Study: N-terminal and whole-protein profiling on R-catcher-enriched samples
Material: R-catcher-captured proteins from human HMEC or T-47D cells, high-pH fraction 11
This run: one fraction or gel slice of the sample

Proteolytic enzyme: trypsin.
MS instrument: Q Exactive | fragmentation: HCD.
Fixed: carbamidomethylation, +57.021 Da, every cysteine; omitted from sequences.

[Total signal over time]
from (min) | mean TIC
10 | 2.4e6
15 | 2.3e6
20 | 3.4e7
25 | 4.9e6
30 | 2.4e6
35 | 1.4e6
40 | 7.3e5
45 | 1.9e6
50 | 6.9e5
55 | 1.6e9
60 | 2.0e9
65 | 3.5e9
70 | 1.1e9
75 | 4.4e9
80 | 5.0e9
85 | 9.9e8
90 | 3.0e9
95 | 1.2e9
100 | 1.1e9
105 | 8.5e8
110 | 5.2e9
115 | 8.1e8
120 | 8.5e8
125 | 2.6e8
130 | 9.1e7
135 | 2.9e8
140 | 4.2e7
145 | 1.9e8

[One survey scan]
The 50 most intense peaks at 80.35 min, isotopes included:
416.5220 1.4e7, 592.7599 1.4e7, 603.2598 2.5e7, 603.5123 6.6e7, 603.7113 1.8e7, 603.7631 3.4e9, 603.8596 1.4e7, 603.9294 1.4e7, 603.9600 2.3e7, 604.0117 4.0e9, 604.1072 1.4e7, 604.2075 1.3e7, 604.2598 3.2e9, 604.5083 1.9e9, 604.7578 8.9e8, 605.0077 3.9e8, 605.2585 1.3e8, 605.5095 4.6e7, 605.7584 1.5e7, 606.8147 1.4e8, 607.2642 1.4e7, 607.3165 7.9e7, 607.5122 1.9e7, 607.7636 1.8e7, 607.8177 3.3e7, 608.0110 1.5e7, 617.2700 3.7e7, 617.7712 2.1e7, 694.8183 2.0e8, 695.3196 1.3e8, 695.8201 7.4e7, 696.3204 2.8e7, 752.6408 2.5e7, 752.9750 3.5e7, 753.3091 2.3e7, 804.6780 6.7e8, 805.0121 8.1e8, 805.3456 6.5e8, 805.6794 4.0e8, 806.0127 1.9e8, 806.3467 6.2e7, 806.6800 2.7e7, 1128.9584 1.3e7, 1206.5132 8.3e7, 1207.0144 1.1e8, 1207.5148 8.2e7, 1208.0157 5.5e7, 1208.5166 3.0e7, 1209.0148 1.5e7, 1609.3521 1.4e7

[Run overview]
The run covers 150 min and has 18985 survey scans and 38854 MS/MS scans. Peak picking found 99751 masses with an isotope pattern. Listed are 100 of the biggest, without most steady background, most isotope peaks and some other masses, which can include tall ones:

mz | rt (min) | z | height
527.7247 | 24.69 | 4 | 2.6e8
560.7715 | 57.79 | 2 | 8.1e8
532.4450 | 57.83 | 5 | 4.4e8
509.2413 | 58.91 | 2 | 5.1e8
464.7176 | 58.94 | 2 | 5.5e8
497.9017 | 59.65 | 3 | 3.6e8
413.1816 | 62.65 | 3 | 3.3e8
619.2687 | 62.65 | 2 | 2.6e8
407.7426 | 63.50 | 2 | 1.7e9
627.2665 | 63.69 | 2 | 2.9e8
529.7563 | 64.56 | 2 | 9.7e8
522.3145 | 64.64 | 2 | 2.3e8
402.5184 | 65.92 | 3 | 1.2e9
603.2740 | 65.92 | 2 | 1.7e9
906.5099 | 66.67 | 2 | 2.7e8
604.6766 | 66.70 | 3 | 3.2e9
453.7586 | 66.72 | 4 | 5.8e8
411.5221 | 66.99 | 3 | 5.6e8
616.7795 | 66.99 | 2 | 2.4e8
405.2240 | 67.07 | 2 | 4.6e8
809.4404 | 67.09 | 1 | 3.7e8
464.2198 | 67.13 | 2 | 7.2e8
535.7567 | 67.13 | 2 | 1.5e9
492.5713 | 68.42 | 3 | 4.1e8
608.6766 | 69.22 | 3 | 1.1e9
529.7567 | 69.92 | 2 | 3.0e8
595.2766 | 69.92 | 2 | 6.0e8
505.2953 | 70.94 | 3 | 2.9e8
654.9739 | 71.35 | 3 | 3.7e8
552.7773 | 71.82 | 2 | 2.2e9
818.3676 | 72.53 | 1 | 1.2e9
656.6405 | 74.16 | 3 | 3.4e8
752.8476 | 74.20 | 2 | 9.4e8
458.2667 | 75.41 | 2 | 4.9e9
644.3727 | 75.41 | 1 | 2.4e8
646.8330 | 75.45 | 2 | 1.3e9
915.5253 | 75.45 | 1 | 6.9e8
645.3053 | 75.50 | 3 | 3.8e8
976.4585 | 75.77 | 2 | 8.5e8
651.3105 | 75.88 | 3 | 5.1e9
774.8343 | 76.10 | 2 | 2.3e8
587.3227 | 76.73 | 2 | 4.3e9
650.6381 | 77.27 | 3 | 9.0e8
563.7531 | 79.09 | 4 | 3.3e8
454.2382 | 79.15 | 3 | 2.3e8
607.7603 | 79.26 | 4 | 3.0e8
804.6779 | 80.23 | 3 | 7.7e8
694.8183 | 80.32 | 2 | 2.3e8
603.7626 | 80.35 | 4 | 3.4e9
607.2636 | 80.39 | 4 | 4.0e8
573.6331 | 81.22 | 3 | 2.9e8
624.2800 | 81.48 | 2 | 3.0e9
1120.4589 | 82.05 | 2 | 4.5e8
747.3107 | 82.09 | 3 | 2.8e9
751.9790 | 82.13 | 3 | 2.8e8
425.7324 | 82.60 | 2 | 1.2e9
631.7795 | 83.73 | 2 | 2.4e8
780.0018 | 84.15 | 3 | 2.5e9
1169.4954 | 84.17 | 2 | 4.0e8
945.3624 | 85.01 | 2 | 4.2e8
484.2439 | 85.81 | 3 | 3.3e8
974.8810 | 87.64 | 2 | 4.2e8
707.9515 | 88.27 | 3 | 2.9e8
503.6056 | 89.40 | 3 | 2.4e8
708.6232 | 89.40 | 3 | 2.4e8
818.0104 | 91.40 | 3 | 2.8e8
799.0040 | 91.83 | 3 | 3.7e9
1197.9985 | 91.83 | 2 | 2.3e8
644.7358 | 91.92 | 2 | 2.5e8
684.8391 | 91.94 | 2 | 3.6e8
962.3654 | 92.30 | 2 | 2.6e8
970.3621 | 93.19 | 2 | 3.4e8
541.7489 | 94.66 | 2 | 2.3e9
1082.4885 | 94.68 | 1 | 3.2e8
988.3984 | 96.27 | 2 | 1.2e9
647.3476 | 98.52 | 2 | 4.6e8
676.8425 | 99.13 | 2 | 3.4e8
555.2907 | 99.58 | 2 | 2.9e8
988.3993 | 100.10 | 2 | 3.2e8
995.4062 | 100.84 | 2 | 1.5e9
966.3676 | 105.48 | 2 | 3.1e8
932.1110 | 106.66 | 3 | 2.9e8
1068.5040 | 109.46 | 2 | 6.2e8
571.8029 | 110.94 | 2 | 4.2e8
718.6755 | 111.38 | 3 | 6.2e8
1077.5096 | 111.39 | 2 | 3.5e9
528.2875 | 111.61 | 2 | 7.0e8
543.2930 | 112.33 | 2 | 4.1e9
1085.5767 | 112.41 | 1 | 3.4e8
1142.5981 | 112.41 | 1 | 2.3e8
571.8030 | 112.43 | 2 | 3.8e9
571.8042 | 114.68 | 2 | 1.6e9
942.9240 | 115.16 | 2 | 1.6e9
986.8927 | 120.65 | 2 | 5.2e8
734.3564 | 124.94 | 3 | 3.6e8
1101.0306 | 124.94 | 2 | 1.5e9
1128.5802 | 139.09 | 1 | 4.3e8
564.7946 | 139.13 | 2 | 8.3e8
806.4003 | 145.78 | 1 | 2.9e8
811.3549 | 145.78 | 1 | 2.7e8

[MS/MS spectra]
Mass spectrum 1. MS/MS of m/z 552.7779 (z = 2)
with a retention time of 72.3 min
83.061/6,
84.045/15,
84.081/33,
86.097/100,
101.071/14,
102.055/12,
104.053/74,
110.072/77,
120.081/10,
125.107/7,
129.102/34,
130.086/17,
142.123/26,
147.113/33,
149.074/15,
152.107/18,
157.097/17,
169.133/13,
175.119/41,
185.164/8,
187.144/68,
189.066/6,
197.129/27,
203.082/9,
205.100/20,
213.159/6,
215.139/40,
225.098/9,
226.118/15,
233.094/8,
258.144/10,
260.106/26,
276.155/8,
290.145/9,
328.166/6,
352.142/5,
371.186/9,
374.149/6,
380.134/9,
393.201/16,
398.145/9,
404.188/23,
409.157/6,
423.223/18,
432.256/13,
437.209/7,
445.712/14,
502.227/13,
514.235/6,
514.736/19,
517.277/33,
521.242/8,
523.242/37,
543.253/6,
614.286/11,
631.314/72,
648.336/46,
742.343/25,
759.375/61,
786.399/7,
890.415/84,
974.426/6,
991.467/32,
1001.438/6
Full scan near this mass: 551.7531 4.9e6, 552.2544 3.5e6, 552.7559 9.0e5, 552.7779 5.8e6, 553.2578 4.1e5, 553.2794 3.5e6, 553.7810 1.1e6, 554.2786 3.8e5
Annotated peaks:
y1: 175.12
y2: 290.15
y3: 404.19
y4: 517.28
y5: 631.31
y6: 759.38
y7: 890.42
y7(2+): 445.71
y8: 991.47
b2: 215.14
y5-17: 614.29
y6-17: 742.34
y6-18(2+): 371.19
y8-17: 974.43
b2-18: 197.13
b3-18: 328.17
a2: 187.14
internal TM-28: 205.10
internal TM: 233.09
internal MQ: 260.11
internal MQN: 374.15
imm(Q-17): 84.05
imm(L/I): 86.10
imm(Q): 101.07
imm(M): 104.05
Possible identities:
1) ITMQNLNDR: 0.50
2) LTMQNLNDR: 0.50
Mass alone cannot separate the I and L versions.

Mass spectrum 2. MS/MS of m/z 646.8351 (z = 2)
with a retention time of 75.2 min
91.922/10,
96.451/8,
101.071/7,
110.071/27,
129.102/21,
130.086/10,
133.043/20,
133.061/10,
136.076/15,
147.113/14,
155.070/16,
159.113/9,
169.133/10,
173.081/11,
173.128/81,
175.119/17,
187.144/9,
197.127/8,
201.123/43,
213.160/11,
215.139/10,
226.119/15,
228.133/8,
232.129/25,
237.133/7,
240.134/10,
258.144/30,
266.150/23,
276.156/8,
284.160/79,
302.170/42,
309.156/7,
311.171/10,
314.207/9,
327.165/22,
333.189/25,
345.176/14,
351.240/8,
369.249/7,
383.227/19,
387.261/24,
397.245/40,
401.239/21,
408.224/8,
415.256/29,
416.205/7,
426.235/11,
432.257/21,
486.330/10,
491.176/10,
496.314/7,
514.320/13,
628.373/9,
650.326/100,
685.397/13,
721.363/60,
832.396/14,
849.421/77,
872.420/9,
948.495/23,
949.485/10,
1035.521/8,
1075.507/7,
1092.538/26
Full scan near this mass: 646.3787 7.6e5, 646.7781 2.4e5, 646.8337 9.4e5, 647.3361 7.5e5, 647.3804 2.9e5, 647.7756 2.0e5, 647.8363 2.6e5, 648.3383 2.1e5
Annotated peaks:
y1: 175.12
y6: 650.33
y7: 721.36
y8: 849.42
y9: 948.50
y10: 1035.52
y11: 1092.54
b2: 201.12
b3: 258.14
b4: 345.18
y8-17: 832.40
y8-18(2+): 416.21
y11-17: 1075.51
b3-18: 240.13
b4-18: 327.17
b5-18: 426.24
a2: 173.13
internal VQ: 228.13
imm(Q): 101.07
imm(Y): 136.08
Possible identities:
1) SLGSVQAPSYGAR: 0.99

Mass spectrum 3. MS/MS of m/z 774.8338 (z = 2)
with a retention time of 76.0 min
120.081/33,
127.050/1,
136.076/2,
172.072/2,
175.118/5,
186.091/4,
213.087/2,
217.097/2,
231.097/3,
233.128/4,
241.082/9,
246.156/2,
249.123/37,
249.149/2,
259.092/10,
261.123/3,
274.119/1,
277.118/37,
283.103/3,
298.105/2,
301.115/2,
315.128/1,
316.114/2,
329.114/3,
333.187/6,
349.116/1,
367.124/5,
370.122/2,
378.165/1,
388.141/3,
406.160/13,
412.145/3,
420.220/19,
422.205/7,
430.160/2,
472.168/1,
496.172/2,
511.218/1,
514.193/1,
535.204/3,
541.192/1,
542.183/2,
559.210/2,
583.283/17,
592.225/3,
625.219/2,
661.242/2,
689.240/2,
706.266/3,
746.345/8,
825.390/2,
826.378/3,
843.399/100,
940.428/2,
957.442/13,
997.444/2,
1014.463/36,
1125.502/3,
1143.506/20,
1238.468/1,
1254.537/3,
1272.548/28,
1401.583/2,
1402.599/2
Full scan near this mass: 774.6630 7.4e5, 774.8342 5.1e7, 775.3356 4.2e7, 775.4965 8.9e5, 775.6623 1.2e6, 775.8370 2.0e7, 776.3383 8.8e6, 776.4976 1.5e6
Annotated peaks:
y1: 175.12
y2: 246.16
y3: 333.19
y4: 420.22
y5: 583.28
y6: 746.35
y7: 843.40
y7(2+): 422.21
y8: 957.44
y9: 1014.46
y10: 1143.51
y11: 1272.55
y12: 1401.58
b2: 277.12
b3: 406.16
b4: 535.20
b5: 592.23
b6: 706.27
y7-18: 825.39
y7-17: 826.38
y9-17: 997.44
y10-18: 1125.50
y11-18: 1254.54
b6-17: 689.24
a2: 249.12
a3: 378.17
internal GN: 172.07
internal EE-28: 231.10
internal PY-28: 233.13
internal EE-18: 241.08
internal EE: 259.09
internal PY: 261.12
internal EGN-18: 283.10
internal EEG-18: 298.11
internal EGN: 301.12
internal EEG: 316.11
internal EEGN: 430.16
internal PYYS: 511.22
imm(F): 120.08
imm(Y): 136.08
Possible identities:
1) FEEEGNPYYSSAR: 0.99

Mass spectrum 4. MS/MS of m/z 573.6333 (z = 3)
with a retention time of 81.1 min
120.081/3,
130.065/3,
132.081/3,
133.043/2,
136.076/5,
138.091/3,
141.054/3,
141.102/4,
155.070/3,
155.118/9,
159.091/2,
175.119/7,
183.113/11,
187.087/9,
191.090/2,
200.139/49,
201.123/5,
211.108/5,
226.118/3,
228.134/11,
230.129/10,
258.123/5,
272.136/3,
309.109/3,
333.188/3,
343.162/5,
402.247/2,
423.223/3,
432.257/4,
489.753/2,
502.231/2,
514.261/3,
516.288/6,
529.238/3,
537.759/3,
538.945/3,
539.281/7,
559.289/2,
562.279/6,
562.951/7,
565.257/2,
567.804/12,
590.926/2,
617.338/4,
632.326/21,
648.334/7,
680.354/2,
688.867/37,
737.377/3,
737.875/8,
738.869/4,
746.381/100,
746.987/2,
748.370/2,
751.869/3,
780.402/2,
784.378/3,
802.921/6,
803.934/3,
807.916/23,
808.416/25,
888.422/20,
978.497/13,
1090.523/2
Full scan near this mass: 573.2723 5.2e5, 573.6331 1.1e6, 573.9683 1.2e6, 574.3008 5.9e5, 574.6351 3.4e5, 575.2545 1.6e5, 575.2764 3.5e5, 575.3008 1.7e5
Annotated peaks:
y1: 175.12
y3: 402.25
y4: 516.29
y5: 617.34
y6: 780.40
y8: 978.50
y8(2+): 489.75
y9(2+): 567.80
y10(2+): 632.33
y11(2+): 688.87
y12(2+): 746.38
y13(2+): 802.92
b2: 228.13
b3: 343.16
y2-17: 272.14
y9-17(2+): 559.29
y11-17(2+): 680.35
y12-18(2+): 737.38
y12-17(2+): 737.88
b2-17: 211.11
a2: 200.14
internal DIER: 514.26
imm(Y): 136.08
Possible identities:
1) NLDIERPTYTNLNR: 0.99

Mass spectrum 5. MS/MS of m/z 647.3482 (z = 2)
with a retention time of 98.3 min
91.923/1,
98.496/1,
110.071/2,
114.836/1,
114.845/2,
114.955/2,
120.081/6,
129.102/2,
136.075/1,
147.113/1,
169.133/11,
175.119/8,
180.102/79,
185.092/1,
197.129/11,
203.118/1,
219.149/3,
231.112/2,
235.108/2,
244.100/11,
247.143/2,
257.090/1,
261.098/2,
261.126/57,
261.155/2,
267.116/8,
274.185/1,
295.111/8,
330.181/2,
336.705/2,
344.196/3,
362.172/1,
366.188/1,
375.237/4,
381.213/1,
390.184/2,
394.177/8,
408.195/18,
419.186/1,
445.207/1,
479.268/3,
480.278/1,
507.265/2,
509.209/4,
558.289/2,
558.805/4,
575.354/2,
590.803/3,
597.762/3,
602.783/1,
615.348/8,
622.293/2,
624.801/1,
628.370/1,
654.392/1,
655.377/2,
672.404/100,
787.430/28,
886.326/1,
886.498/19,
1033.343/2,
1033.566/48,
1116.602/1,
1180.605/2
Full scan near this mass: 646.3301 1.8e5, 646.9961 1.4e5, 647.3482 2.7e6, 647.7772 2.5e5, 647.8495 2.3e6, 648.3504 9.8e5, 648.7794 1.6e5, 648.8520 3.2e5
Annotated peaks:
y1: 175.12
y2: 274.19
y3: 375.24
y5: 575.35
y6: 672.40
y6(2+): 336.71
y7: 787.43
y8: 886.50
y9: 1033.57
y10: 1180.61
y10(2+): 590.80
b2: 261.13
b3: 408.20
b4: 507.27
b5: 622.29
y6-18: 654.39
y6-17: 655.38
y10-64: 1116.60
y10-64(2+): 558.81
b2-64: 197.13
b3-64: 344.20
b3-18: 390.18
b5-64: 558.29
a4: 479.27
parent-64(2+): 615.35
internal PS: 185.09
internal FV-28: 219.15
internal FV: 247.14
internal M[Oxidation]F-28: 267.12
internal M[Oxidation]F: 295.11
internal FVD: 362.17
internal M[Oxidation]FV: 394.18
internal M[Oxidation]FVD: 509.21
imm(F): 120.08
Possible identities:
1) IM[Oxidation]FVDPSLTVR: 0.99

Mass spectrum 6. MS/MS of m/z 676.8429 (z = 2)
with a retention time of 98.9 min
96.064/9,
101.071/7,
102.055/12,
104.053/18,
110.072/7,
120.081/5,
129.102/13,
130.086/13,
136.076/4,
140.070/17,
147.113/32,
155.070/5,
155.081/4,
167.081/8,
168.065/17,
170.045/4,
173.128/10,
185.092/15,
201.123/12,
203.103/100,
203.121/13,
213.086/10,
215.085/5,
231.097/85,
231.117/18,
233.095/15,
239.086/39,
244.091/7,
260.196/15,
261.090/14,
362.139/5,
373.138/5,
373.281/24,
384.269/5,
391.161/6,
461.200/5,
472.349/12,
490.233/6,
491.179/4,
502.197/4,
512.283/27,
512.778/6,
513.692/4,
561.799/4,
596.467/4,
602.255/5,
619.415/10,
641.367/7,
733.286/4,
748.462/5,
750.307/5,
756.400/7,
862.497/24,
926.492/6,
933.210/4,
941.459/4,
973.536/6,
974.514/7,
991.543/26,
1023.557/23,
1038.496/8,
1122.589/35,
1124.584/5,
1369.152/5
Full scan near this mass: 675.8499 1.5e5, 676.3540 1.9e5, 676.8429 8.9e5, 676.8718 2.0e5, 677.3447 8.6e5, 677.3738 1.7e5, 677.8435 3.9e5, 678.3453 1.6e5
Annotated peaks:
y1: 147.11
y2: 260.20
y3: 373.28
y4: 472.35
y5: 619.42
y6: 748.46
y7: 862.50
y8: 991.54
y9: 1122.59
y9(2+): 561.80
b2: 231.10
b3: 362.14
b4: 491.18
y1-18: 129.10
y1-17: 130.09
y8-18: 973.54
y8-17: 974.51
b2-18: 213.09
a2: 203.10
internal EM-28: 233.10
internal EN: 244.09
internal EM: 261.09
internal ENE: 373.14
internal NEF: 391.16
imm(E): 102.06
imm(M): 104.05
imm(F): 120.08
Possible identities:
1) TEMENEFVLIK: 0.99

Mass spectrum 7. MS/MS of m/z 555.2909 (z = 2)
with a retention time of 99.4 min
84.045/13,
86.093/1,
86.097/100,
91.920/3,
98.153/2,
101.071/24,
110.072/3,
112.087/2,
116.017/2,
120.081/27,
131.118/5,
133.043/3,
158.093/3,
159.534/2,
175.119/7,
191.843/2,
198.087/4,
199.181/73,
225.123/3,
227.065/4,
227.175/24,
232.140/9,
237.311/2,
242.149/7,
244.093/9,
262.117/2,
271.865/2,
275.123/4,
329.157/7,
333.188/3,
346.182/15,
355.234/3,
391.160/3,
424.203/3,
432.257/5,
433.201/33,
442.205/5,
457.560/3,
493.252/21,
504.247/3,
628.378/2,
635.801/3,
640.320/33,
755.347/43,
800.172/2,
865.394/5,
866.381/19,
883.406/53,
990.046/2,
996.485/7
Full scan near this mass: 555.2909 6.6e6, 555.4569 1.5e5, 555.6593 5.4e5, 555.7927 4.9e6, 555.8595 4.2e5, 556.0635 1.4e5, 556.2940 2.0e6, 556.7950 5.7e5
Annotated peaks:
y1: 175.12
y2: 232.14
y3: 346.18
y4: 493.25
y5: 640.32
y6: 755.35
y7: 883.41
y7(2+): 442.21
y8: 996.49
b2: 227.18
b3: 355.23
y1-17: 158.09
y3-17: 329.16
y7-18: 865.39
y7-17: 866.38
y7-18(2+): 433.20
a2: 199.18
internal LQ: 242.15
internal QD: 244.09
internal FN: 262.12
internal QDF: 391.16
internal LQDF: 504.25
imm(Q-17): 84.05
imm(L/I): 86.10
imm(Q): 101.07
imm(R-17): 112.09
imm(F): 120.08
Possible identities:
1) LLQDFFNGR: 0.99

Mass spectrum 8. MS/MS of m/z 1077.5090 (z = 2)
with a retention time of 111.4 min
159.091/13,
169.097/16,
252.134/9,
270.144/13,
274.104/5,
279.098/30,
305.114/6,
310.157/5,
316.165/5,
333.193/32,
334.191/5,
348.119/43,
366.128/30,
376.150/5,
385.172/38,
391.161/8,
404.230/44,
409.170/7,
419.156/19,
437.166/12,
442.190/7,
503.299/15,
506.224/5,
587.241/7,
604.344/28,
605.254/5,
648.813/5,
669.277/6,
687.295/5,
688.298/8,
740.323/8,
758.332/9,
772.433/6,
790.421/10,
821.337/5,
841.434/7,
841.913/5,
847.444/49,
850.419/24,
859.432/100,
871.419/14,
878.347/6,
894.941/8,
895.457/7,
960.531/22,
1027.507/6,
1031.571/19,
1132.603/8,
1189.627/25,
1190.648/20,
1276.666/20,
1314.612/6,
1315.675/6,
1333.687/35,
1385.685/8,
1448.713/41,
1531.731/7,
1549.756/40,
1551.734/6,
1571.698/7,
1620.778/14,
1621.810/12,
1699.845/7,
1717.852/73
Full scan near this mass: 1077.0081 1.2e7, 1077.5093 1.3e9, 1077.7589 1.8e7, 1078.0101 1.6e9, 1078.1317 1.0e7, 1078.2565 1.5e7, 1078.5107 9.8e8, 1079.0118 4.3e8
Annotated peaks:
y2: 333.19
y3: 404.23
y4: 503.30
y5: 604.34
y6: 790.42
y7: 847.44
y8: 960.53
y9: 1031.57
y10: 1132.60
y11: 1189.63
y12: 1276.67
y13: 1333.69
y14: 1448.71
y15: 1549.76
y16: 1620.78
y17: 1717.85
y17(2+): 859.43
y18(2+): 894.94
b2: 279.10
b3: 366.13
b4: 437.17
b6: 605.25
b8: 821.34
b9: 878.35
y2-17: 316.17
y13-18: 1315.68
y15-18: 1531.73
y17-18: 1699.85
y17-18(2+): 850.42
b3-18: 348.12
b4-18: 419.16
b6-18: 587.24
b7-18: 688.30
a4: 409.17
internal AP: 169.10
internal PAT-18: 252.13
internal PAT: 270.14
internal DSA: 274.10
internal PATD: 385.17
internal PATDG: 442.19
imm(W): 159.09
Possible identities:
1) YDSAPATDGSGTALGWTVAWK: 0.99

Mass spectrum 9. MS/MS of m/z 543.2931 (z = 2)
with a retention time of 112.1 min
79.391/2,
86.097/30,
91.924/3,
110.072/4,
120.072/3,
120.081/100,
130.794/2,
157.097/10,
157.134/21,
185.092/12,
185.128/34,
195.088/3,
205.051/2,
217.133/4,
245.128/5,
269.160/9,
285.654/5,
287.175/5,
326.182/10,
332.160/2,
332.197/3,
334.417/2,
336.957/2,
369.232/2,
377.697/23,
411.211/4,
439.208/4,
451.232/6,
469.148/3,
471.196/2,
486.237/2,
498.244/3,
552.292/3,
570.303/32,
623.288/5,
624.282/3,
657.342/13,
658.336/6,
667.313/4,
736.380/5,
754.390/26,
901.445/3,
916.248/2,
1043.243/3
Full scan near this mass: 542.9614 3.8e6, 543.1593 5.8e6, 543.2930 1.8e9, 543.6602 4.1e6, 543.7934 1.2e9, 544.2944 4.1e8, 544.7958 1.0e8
Annotated peaks:
y2: 269.16
y3: 326.18
y5: 570.30
y5(2+): 285.65
y6: 657.34
y7: 754.39
y7(2+): 377.70
y8: 901.45
y8(2+): 451.23
b2: 185.13
b3: 332.20
y7-18: 736.38
a2: 157.13
internal PS-28: 157.10
internal PS: 185.09
internal GH: 195.09
internal FP-28: 217.13
internal FP: 245.13
internal FPS: 332.16
internal PFGH: 439.21
internal PSPFG: 486.24
imm(L/I): 86.10
imm(H): 110.07
imm(F): 120.08
Possible identities:
1) LAFPSPFGHL: 0.99

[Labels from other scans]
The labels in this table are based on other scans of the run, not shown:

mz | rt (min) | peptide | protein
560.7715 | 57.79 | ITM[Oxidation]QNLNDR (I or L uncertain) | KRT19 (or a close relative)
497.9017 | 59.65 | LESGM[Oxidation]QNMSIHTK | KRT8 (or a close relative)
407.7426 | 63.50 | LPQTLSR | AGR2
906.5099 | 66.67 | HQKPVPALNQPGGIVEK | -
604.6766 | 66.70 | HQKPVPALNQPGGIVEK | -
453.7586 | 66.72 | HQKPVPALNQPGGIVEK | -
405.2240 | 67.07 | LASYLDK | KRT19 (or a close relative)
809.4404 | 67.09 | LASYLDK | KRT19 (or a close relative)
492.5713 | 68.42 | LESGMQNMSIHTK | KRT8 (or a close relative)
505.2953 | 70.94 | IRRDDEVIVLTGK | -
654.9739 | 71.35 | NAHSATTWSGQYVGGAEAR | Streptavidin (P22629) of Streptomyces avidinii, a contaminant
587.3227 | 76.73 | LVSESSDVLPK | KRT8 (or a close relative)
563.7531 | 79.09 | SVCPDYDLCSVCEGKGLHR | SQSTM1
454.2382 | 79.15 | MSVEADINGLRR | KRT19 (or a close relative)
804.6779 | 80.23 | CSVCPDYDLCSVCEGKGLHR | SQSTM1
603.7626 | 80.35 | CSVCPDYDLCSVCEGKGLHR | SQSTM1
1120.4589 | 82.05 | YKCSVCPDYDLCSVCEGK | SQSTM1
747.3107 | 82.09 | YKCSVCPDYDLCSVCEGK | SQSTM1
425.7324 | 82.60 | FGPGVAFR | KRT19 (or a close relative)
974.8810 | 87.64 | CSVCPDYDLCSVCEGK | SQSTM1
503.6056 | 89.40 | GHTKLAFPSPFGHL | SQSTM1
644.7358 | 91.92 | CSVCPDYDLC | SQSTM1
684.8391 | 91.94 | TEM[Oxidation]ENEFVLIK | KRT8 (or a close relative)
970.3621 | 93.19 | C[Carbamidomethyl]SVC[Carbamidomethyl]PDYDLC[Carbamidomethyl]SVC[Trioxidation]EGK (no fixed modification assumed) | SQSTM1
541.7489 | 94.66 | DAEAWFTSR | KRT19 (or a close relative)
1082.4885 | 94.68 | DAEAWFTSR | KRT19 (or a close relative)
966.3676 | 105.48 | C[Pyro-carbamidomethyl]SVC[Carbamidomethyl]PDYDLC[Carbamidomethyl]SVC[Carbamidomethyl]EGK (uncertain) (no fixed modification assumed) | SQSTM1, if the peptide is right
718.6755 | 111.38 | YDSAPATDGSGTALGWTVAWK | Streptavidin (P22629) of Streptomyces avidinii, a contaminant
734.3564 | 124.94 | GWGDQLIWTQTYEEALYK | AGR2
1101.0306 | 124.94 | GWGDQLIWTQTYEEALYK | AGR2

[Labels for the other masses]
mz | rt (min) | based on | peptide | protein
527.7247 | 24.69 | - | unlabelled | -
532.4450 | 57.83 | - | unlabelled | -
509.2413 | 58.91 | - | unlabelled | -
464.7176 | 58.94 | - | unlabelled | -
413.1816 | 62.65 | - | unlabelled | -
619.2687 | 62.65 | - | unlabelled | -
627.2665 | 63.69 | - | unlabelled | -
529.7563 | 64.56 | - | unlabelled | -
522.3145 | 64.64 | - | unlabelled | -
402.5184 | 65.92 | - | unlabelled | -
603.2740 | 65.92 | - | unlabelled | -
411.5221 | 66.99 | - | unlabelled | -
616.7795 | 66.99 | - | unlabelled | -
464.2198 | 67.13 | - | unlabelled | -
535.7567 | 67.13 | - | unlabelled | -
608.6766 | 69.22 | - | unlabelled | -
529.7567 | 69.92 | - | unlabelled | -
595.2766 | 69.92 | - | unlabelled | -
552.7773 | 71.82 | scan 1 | ITMQNLNDR (I or L uncertain) | KRT19 (or a close relative)
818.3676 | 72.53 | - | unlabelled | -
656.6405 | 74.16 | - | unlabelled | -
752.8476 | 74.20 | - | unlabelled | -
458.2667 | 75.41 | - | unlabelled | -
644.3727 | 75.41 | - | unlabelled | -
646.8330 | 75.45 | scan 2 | SLGSVQAPSYGAR | KRT18 (or a close relative)
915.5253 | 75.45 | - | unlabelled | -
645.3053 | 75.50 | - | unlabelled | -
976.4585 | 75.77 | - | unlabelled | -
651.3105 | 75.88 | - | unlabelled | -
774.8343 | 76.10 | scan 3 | FEEEGNPYYSSAR | MCCC2
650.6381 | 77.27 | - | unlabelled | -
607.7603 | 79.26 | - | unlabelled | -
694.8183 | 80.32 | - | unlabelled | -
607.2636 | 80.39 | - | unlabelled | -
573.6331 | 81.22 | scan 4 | NLDIERPTYTNLNR | TUBA1A (or a close relative)
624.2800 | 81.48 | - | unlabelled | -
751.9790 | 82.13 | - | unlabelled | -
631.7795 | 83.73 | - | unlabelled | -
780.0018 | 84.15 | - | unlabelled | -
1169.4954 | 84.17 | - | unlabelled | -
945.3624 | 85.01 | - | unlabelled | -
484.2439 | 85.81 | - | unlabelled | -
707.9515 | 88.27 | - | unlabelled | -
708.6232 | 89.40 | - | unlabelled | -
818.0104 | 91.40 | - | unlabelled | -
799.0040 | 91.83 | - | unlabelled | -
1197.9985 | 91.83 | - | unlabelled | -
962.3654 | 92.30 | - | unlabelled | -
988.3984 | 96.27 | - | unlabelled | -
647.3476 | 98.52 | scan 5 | IM[Oxidation]FVDPSLTVR | AGR2 (or a close relative)
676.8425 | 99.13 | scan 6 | TEMENEFVLIK | KRT8 (or a close relative)
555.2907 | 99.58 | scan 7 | LLQDFFNGR | HSPA1A
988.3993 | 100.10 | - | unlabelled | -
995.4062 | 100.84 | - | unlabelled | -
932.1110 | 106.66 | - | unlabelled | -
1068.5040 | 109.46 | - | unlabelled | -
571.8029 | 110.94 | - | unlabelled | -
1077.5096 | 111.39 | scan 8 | YDSAPATDGSGTALGWTVAWK | Streptavidin (P22629) of Streptomyces avidinii, a contaminant
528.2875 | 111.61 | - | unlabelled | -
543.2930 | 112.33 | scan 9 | LAFPSPFGHL | SQSTM1
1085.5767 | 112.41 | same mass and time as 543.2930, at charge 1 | LAFPSPFGHL | SQSTM1
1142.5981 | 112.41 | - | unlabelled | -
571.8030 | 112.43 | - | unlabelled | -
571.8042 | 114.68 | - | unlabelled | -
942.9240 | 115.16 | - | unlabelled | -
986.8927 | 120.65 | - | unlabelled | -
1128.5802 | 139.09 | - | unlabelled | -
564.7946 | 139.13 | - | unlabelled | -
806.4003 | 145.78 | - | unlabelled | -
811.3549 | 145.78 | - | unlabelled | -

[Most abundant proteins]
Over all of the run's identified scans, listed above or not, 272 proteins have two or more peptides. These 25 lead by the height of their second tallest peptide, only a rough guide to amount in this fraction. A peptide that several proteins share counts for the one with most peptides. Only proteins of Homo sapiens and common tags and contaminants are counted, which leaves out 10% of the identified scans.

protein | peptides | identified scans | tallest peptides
Sequestosome-1 (SQSTM1, Q13501) | 24 | 170 | 4.1e9 3.4e9 2.8e9
Keratin, type I cytoskeletal 19 (KRT19, P08727) | 27 | 89 | 2.3e9 2.2e9 1.2e9
Anterior gradient protein 2 homolog (AGR2, O95994) | 15 | 59 | 1.7e9 1.5e9 4.6e8
Keratin, type II cytoskeletal 8 (KRT8, P05787) | 31 | 93 | 4.3e9 4.1e8 3.6e8
Streptavidin (P22629, Streptomyces avidinii), a common contaminant | 12 | 89 | 3.5e9 3.7e8 1.5e8
Heat shock 70 kDa protein 1A (HSPA1A, P0DMV8) | 9 | 21 | 2.9e8 2.4e8 1.8e7
Keratin, type I cytoskeletal 18 (KRT18, P05783) | 19 | 30 | 1.3e9 1.4e8 8.4e7
Methylcrotonoyl-CoA carboxylase beta chain, mitochondrial (MCCC2, Q9HCC0) | 11 | 13 | 2.3e8 1.2e8 4.6e7
Tubulin beta-4B chain (TUBB4B, P68371) | 12 | 13 | 7.3e7 6.3e7 1.0e7
Tubulin alpha-1A chain (TUBA1A, Q71U36) (or a close relative) | 9 | 17 | 2.9e8 6.2e7 2.7e7
Protein NipSnap homolog 1 (NIPSNAP1, Q9BPW8) | 5 | 18 | 4.0e7 3.1e7 2.3e7
Large ribosomal subunit protein bL12m (MRPL12, P52815) | 2 | 3 | 5.7e7 2.7e7
Acetyl-CoA carboxylase 1 (ACACA, Q13085) | 19 | 25 | 2.9e7 2.6e7 1.8e7
Delta-1-pyrroline-5-carboxylate dehydrogenase, mitochondrial (ALDH4A1, P30038) | 3 | 4 | 2.8e7 2.5e7 1.3e6
Pyruvate kinase PKM (PKM, P14618) | 6 | 9 | 3.6e7 2.4e7 1.0e7
Endoplasmic reticulum chaperone BiP (HSPA5, P11021) | 5 | 13 | 6.5e7 2.2e7 4.4e6
Large ribosomal subunit protein mL43 (MRPL43, Q8N983) | 2 | 2 | 2.0e7 1.5e7
Protein NipSnap homolog 3A (NIPSNAP3A, Q9UFN0) | 9 | 13 | 1.6e7 1.3e7 5.7e6
Stress-70 protein, mitochondrial (HSPA9, P38646) | 5 | 5 | 3.1e7 1.3e7 2.9e6
Trypsin (P00761, Sus scrofa), a common contaminant | 5 | 5 | 2.9e7 1.3e7 4.9e6
Heat shock protein HSP 90-alpha (HSP90AA1, P07900) | 6 | 7 | 2.7e7 1.2e7 3.8e6
Heat shock cognate 71 kDa protein (HSPA8, P11142) | 15 | 24 | 1.9e8 1.1e7 4.9e6
Glutamate dehydrogenase 1, mitochondrial (GLUD1, P00367) | 7 | 10 | 3.3e7 1.1e7 2.8e6
Heterogeneous nuclear ribonucleoprotein L (HNRNPL, P14866) | 4 | 5 | 1.9e7 1.1e7 1.7e6
Propionyl-CoA carboxylase beta chain, mitochondrial (PCCB, P05166) | 5 | 8 | 1.2e7 1.0e7 6.4e6